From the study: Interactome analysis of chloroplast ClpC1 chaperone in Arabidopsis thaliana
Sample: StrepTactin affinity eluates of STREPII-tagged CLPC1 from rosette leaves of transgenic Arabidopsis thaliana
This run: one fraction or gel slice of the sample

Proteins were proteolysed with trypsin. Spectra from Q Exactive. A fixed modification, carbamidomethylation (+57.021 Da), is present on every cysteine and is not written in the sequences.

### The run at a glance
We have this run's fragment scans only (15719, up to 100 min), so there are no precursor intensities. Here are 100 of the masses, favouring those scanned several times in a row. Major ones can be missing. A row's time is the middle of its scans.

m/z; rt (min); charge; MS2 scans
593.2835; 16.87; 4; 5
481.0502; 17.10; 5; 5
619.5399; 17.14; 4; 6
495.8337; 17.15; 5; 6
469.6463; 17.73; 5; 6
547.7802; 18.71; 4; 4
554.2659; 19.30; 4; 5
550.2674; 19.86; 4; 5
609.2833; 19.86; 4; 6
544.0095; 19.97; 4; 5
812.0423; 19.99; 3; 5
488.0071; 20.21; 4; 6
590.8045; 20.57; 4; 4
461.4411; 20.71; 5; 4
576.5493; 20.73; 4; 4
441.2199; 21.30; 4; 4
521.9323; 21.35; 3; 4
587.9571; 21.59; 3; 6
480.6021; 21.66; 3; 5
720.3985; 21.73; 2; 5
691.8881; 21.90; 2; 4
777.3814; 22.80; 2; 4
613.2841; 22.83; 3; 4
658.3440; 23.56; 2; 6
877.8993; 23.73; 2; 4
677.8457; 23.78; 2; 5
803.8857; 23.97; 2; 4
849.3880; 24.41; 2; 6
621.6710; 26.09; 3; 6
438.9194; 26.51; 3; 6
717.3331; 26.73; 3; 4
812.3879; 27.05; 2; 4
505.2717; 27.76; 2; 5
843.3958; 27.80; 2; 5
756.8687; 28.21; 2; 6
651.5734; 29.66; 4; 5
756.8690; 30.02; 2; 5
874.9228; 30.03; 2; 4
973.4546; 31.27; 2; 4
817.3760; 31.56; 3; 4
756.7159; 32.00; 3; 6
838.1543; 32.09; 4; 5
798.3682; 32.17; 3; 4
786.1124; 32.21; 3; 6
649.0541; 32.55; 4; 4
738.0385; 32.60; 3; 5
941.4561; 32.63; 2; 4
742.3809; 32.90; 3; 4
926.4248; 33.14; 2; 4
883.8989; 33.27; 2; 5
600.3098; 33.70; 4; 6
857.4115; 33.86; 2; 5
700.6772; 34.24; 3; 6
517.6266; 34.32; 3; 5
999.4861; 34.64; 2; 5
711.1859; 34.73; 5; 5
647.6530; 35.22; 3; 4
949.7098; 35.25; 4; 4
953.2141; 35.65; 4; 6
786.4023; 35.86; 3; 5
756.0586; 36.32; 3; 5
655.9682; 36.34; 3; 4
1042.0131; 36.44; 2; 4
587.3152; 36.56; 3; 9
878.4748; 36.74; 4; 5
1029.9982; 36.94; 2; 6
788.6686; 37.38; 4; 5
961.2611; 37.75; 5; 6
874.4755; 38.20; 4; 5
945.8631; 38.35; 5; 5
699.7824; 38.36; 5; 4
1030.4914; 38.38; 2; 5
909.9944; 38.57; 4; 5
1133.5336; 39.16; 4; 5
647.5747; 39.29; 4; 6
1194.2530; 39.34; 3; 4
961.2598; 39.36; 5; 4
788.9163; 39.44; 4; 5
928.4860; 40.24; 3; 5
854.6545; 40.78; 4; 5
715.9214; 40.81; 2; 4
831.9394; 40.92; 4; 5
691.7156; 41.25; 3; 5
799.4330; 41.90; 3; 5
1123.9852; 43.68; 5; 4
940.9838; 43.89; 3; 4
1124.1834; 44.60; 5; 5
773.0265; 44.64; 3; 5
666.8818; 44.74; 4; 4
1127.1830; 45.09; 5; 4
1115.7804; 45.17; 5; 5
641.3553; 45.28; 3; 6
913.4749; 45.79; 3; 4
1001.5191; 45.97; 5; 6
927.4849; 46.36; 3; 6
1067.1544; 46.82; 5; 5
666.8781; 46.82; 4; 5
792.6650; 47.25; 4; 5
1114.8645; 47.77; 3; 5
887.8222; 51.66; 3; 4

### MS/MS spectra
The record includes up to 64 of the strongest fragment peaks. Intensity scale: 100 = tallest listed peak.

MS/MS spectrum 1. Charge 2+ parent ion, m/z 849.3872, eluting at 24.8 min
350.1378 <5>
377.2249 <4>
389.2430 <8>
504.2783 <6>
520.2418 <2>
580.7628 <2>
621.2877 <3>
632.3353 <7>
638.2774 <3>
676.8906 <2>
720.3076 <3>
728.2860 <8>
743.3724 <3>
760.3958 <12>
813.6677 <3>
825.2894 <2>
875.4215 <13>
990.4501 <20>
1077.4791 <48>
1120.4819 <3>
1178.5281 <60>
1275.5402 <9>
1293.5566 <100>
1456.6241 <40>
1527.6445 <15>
Fragment matches:
- 504.2783: y(4)
- 632.3353: y(5) +Q
- 760.3958: y(6) +Q
- 875.4215: y(7) +D
- 990.4501: y(8) +D
- 1077.4791: y(9) +S
- 1178.5281: y(10) +T
- 1293.5566: y(11) +D
- 1456.6241: y(12) +Y
- 1527.6445: y(13) +A
- 520.2418: b(5)
- 621.2877: b(6) +T
- 743.3724: y(6)-NH3
- 580.7628: y(10)-H2O++
- 1275.5402: y(11)-H2O
- 638.2774: y(11)-H2O++
Hits: {"GLAYDTSDDQQDITR": 0.99}
From: Ribulose bisphosphate carboxylase/oxygenase activase, chloroplastic (RCA, P10896)

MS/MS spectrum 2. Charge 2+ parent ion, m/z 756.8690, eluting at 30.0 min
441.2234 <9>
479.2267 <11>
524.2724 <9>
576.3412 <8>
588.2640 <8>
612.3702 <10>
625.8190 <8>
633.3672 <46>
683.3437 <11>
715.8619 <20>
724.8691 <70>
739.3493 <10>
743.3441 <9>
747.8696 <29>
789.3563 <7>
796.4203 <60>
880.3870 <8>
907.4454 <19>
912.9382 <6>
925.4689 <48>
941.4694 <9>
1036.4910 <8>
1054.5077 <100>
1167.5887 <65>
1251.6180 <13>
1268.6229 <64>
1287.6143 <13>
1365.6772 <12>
Fragment matches:
- 576.3412: y(5)
- 633.3672: y(6) +G
- 796.4203: y(7) +Y
- 925.4689: y(8) +E
- 1054.5077: y(9) +E
- 1167.5887: y(10) +L
- 1268.6229: y(11) +T
- 1365.6772: y(12) +P
- 683.3437: y(12)++
- 588.2640: b(5)
- 880.3870: b(7) +EY
- 907.4454: y(8)-H2O
- 1036.4910: y(9)-H2O
- 1251.6180: y(11)-NH3
- 625.8190: y(11)-H2O++
- 441.2234: b(4)-H2O
- 524.2724: b(5)-CH4SO
- 724.8691: precursor-CH4SO++
- 747.8696: precursor-H2O++
Hits: {"M(+15.99)PTLEEYGTNLTK": 0.99}
From: Chaperone protein ClpC1, chloroplastic (CLPC1, Q9FI56) (or a close relative)

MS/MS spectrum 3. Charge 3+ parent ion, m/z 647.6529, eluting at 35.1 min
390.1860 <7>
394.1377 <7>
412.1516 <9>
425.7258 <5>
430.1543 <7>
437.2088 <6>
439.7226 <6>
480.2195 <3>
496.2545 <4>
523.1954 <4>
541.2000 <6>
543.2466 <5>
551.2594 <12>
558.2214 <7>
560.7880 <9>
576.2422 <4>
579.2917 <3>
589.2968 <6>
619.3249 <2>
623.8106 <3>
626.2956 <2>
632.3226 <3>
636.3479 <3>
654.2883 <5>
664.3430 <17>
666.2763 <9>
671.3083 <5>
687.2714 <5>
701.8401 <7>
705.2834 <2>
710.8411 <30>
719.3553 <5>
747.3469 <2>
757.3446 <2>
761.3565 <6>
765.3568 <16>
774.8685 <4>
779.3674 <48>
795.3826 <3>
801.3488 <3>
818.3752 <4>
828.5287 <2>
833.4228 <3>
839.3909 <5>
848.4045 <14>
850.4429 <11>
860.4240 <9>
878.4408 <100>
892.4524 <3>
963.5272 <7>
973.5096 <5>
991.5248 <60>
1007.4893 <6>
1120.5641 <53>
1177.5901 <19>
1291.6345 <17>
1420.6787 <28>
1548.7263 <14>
Fragment matches:
- 437.2088: b(4)
- 551.2594: b(5) +N
- 664.3430: b(6) +I
- 779.3674: b(7) +D
- 390.1860: b(7)++
- 878.4408: b(8) +V
- 439.7226: b(8)++
- 991.5248: b(9) +L
- 1120.5641: b(10) +E
- 560.7880: b(10)++
- 1177.5901: b(11) +G
- 589.2968: b(11)++
- 1291.6345: b(12) +N
- 1420.6787: b(13) +E
- 710.8411: b(13)++
- 1548.7263: b(14) +Q
- 774.8685: b(14)++
- 848.4045: b(15)++ +F
- 761.3565: b(7)-H2O
- 860.4240: b(8)-H2O
- 973.5096: b(9)-H2O
- 701.8401: b(13)-H2O++
- 839.3909: b(15)-H2O++
- 636.3479: a(6)
- 850.4429: a(8)
- 963.5272: a(9)
- 480.2195: internal HNID
Hits: {"LGEHNIDVLEGNEQFIN": 0.99}
From: Trypsin (P00761, Sus scrofa), a common contaminant

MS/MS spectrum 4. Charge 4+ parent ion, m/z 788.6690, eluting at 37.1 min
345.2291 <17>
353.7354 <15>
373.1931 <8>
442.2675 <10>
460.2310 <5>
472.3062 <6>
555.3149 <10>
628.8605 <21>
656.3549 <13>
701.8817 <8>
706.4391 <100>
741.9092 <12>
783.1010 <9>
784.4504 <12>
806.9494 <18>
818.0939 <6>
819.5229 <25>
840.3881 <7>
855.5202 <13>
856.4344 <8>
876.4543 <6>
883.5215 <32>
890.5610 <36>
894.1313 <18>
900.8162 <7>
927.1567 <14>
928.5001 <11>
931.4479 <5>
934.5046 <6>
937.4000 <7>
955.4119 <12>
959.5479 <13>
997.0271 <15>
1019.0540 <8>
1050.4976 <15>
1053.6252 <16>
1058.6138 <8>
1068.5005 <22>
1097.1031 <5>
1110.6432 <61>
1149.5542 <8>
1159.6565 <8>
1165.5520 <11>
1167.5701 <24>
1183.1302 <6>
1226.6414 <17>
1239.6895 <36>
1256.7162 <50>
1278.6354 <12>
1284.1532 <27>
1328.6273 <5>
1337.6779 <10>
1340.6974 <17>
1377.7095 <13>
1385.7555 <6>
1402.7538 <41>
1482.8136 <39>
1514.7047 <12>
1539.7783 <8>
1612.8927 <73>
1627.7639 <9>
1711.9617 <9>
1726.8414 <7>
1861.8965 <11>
Fragment matches:
- 706.4391: y(6)
- 819.5229: y(7) +L
- 890.5610: y(8) +A
- 1053.6252: y(9) +Y
- 1110.6432: y(10) +G
- 1239.6895: y(11) +E
- 1402.7538: y(12) +Y
- 701.8817: y(12)++
- 1612.8927: y(14) +PI
- 806.9494: y(14)++
- 1711.9617: y(15) +V
- 1019.0540: y(18)++ +SHT
- 1097.1031: y(20)++ +GV
- 1183.1302: y(22)++ +GD
- 1226.6414: y(23)++ +S
- 818.0939: y(23)+++
- 1284.1532: y(24)++ +D
- 856.4344: y(24)+++
- 1340.6974: y(25)++ +L
- 894.1313: y(25)+++
- 927.1567: y(26)+++ +V
- 1539.7783: b(16)
Hits: {"TTGIVLDSGDGVSHTVPIYEGYALPHAILR": 0.98}
From: Actin-7 (ACT7, P53492) (or a close relative)

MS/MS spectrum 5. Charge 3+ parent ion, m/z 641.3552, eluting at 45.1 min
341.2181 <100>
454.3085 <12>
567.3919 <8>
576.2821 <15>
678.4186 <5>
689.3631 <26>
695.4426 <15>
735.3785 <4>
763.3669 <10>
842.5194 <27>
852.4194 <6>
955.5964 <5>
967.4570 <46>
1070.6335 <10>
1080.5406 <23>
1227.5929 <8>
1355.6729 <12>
Fragment matches:
- 341.2181: y(3) +PPK
- 454.3085: y(4) +L
- 567.3919: y(5) +L
- 695.4426: y(6) +Q
- 842.5194: y(7) +F
- 955.5964: y(8) +I
- 1070.6335: y(9) +D
- 576.2821: b(5)
- 689.3631: b(6) +I
- 852.4194: b(7) +Y
- 967.4570: b(8) +D
- 1080.5406: b(9) +I
- 1227.5929: b(10) +F
- 1355.6729: b(11) +Q
- 678.4186: y(6)-NH3
Hits: {"GFKDQIYDIFQLLPPK": 0.99}
From: Eukaryotic initiation factor 4A-1 (EIF4A1, P41376) (or a close relative)

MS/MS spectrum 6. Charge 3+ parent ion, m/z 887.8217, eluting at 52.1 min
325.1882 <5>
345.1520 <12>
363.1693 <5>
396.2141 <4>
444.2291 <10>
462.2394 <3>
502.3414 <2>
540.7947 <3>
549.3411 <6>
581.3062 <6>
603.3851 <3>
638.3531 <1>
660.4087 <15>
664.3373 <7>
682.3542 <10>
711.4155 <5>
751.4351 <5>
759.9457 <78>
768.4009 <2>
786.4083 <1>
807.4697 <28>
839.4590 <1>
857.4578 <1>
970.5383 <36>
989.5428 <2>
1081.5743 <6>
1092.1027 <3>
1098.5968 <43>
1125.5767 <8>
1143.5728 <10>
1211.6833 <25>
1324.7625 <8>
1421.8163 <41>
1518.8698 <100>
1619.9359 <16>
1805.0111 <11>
Fragment matches:
- 502.3414: y(4)
- 603.3851: y(5) +T
- 660.4087: y(6) +G
- 807.4697: y(7) +F
- 970.5383: y(8) +Y
- 1098.5968: y(9) +Q
- 1211.6833: y(10) +L
- 1324.7625: y(11) +L
- 1421.8163: y(12) +P
- 711.4155: y(12)++
- 1518.8698: y(13) +P
- 759.9457: y(13)++
- 1619.9359: y(14) +T
- 1805.0111: y(16) +GQ
- 363.1693: b(3) +FQS
- 462.2394: b(4) +V
- 786.4083: b(7) +PVQ
- 857.4578: b(8) +A
- 1143.5728: b(11) +GQT
- 1081.5743: y(9)-NH3
- 540.7947: y(9)-H2O++
- 751.4351: y(13)-NH3++
- 1092.1027: y(20)-NH3++
- 345.1520: b(3)-H2O
- 444.2291: b(4)-H2O
- 768.4009: b(7)-H2O
- 1125.5767: b(11)-H2O
- 325.1882: internal PVQ
- 549.3411: internal PPLLQ
- 581.3062: internal PVQAGQ
Hits: {"FQSVPVQAGQTPPLLQYFGTLLTR": 0.99}
From: Clathrin heavy chain 1 (CHC1, Q0WNJ6) (or a close relative)

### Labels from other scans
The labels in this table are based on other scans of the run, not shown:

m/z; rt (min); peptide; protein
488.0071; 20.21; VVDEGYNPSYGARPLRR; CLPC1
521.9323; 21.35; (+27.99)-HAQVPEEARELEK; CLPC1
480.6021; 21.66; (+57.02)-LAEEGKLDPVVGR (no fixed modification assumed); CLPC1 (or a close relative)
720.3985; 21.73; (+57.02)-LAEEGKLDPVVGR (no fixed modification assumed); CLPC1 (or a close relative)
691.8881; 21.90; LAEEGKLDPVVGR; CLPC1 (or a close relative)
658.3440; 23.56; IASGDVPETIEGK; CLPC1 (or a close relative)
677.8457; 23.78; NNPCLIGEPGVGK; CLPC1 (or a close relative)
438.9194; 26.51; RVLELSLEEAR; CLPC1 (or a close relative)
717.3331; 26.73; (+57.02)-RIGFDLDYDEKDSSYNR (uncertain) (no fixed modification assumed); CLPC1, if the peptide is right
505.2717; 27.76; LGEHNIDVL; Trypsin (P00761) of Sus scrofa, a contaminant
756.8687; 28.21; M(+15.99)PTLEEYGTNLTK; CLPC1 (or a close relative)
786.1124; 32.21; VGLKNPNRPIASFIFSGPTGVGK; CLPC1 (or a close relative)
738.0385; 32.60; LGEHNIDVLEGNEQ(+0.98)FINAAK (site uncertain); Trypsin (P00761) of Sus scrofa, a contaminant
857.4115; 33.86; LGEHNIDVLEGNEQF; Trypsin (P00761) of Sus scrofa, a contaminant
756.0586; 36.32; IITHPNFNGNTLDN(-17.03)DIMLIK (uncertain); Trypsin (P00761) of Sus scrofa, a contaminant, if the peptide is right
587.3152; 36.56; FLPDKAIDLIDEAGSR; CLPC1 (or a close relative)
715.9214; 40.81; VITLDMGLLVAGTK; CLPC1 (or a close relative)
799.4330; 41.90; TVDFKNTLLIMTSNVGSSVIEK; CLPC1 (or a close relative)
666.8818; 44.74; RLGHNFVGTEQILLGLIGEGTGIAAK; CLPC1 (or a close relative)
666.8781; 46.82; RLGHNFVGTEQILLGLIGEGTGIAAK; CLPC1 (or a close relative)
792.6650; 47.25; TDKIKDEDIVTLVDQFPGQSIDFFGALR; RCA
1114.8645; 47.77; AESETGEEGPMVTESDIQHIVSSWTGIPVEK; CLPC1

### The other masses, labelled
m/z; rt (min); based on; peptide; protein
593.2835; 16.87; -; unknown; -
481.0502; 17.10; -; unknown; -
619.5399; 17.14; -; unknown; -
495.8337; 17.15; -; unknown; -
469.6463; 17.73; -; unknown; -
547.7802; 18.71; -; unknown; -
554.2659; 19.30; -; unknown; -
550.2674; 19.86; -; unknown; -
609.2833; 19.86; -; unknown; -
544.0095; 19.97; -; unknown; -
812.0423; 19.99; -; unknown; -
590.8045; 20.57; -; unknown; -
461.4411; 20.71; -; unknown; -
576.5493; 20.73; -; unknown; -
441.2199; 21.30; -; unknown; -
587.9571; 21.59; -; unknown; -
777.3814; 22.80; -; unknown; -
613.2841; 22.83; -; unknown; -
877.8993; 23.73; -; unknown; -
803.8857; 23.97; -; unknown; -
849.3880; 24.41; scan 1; GLAYDTSDDQQDITR; RCA
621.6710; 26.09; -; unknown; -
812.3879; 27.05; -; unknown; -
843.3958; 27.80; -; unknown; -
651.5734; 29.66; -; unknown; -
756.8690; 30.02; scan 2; M(+15.99)PTLEEYGTNLTK; CLPC1 (or a close relative)
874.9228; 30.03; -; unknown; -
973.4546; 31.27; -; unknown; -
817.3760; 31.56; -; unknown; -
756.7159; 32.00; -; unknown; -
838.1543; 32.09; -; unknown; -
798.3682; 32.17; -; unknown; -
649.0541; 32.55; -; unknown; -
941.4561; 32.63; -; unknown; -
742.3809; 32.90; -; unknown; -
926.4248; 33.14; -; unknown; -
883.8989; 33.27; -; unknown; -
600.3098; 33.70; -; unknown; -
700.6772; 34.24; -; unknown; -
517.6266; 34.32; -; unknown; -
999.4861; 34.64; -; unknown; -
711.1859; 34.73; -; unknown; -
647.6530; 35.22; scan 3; LGEHNIDVLEGNEQFIN; Trypsin (P00761) of Sus scrofa, a contaminant
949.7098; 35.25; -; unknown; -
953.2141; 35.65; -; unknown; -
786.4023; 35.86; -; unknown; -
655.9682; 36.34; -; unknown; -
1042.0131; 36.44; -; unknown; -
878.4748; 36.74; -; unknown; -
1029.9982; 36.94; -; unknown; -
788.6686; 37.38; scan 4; TTGIVLDSGDGVSHTVPIYEGYALPHAILR; ACT7 (or a close relative)
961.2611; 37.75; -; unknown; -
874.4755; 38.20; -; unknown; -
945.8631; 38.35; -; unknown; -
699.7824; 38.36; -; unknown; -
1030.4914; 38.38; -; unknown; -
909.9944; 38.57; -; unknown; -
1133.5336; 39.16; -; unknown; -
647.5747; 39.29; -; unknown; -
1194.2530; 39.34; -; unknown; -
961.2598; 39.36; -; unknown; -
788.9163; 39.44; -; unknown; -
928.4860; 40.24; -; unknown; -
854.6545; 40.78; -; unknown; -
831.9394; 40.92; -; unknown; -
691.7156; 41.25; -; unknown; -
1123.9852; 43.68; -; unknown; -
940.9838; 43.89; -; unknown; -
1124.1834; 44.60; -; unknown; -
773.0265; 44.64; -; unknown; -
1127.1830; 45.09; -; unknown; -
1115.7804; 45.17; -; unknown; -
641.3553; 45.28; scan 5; GFKDQIYDIFQLLPPK; EIF4A1 (or a close relative)
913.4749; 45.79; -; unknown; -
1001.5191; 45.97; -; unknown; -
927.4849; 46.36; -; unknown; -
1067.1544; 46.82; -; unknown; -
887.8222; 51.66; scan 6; FQSVPVQAGQTPPLLQYFGTLLTR; CHC1 (or a close relative)

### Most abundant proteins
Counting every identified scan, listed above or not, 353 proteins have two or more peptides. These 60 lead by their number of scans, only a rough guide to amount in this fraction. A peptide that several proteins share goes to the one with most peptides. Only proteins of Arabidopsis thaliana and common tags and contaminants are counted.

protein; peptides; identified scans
Chaperone protein ClpC1, chloroplastic (CLPC1, Q9FI56); 119; 966
Trypsin (P00761, Sus scrofa), a common contaminant; 33; 465
Ribulose bisphosphate carboxylase/oxygenase activase, chloroplastic (RCA, P10896); 22; 82
Clathrin heavy chain 1 (CHC1, Q0WNJ6); 34; 50
Magnesium-chelatase subunit ChlH, chloroplastic (CHLH, Q9FNB0); 32; 50
Acetyl-CoA carboxylase 2 (ACC2, F4I1L3); 34; 41
Heat shock protein 90-5, chloroplastic (HSP90-5, Q9SIF2); 32; 41
Lipoxygenase 2, chloroplastic (LOX2, P38418); 20; 33
Alanine-tRNA ligase, putative (DUF760) (At1g48450, Q9LP80); 16; 33
Tubulin beta-4 chain (TUBB4, P24636); 13; 32
Ribulose bisphosphate carboxylase large chain (rbcL, O03042); 18; 31
Coatomer subunit alpha-2 (At2g21390, Q9SJT9); 20; 30
Heat shock 70 kDa protein 6, chloroplastic (HSP70-6, Q9STW6); 18; 29
Transketolase-1, chloroplastic (TKL-1, Q8RWV0); 21; 27
Heat shock protein 90-2 (HSP90-2, P55737) (or a close relative); 19; 27
Chaperone protein ClpC2, chloroplastic (CLPC2, Q9SXJ7); 15; 27
Ubiquitin C-terminal hydrolase 12 (UBP12, Q9FPT1); 19; 23
Presequence protease 1, chloroplastic/mitochondrial (PREP1, Q9LJL3); 18; 23
Alpha-glucan water dikinase 1, chloroplastic (GWD1, Q9SAC6); 17; 23
Keratin, type II cytoskeletal 1 (KRT1, P04264, Homo sapiens), a common contaminant; 16; 23
Protein translocase subunit SECA1, chloroplastic (SECA1, Q9SYI0); 17; 22
Stromal processing peptidase, chloroplastic (SPP, Q9FIH8); 15; 22
Elongation factor Tu, chloroplastic (TUFA, P17745); 14; 22
Chaperone protein ClpD, chloroplastic (CLPD, P42762); 17; 21
Leucine--tRNA ligase, cytoplasmic (At1g09620, F4I116); 18; 20
Acetyl-coenzyme A carboxylase carboxyl transferase subunit alpha, chloroplastic (CAC3, Q9LD43); 17; 20
Brefeldin A-inhibited guanine nucleotide-exchange protein 5 (BIG5, F4IXW2); 13; 20
ATP synthase subunit alpha, chloroplastic (atpA, P56757); 12; 20
Glyceraldehyde-3-phosphate dehydrogenase GAPA1, chloroplastic (GAPA1, P25856); 12; 20
Actin-7 (ACT7, P53492); 10; 20
Tubulin alpha-6 chain (TUBA6, P29511); 10; 20
Eukaryotic initiation factor 4A-1 (EIF4A1, P41376); 8; 20
At4g22010 (SKS4, O65449); 10; 19
Elongation factor 2 (LOS1, Q9ASR1); 15; 18
Protein CELLULOSE SYNTHASE INTERACTIVE 1 (CSI1, F4IIM1); 13; 18
Ferredoxin-dependent glutamate synthase 1, chloroplastic/mitochondrial (GLU1, Q9ZNZ7); 15; 16
UDP-glucose:glycoprotein glucosyltransferase (UGGT, Q0WL80); 14; 16
Alpha-glucan phosphorylase 2, cytosolic (PHS2, Q9SD76); 14; 16
phosphoglucomutase (alpha-D-glucose-1,6-bisphosphate-dependent) (AT9943_LOCUS2029, A0A7G2DSK9); 13; 16
Elongation factor 1-alpha 1 (A1, P0DH99); 10; 16
Cell division control protein 48 homolog A (CDC48A, P54609); 13; 15
Alpha-amylase 3, chloroplastic (AMY3, Q94A41); 13; 15
Carbamoyl phosphate synthase arginine-specific large chain, chloroplastic (CARB, Q42601); 13; 15
Chaperonin 60 subunit beta 1, chloroplastic (CPN60B1, P21240); 12; 15
Protein ILITYHIA (ILA, F4I893); 12; 15
Phosphoglycerate kinase 1, chloroplastic (PGK1, Q9LD57); 11; 15
Glutamate synthase 1 [NADH], chloroplastic (GLT1, Q9LV03); 13; 14
DNA-directed RNA polymerase subunit beta (rpoB, P50546); 11; 14
Glyceraldehyde-3-phosphate dehydrogenase GAPC2, cytosolic (GAPC2, Q9FX54); 8; 14
Glyceraldehyde-3-phosphate dehydrogenase GAPB, chloroplastic (GAPB, P25857); 8; 14
Protein EXECUTER 2, chloroplastic (EX2, Q94AT5); 10; 13
Brefeldin A-inhibited guanine nucleotide-exchange protein 3 (BIG3, Q9LPC5); 10; 13
Actin-8 (ACT8, Q96293) (or a close relative); 8; 13
Coatomer subunit gamma (At4g34450, Q0WW26); 11; 12
Tripeptidyl-peptidase 2 (TPP2, F4JVN6); 11; 11
AP-2 complex subunit alpha-1 (ALPHA-ADR, Q8LPL6) (or a close relative); 10; 11
Protein EXECUTER 1, chloroplastic (EX1, Q93YW0); 9; 11
Protein transport protein SEC31 homolog B (SEC31B, Q8L611); 9; 11
Protein TIC110, chloroplastic (TIC110, Q8LPR9); 9; 11
4-hydroxy-3-methylbut-2-en-1-yl diphosphate synthase (ferredoxin), chloroplastic (ISPG, F4K0E8); 9; 11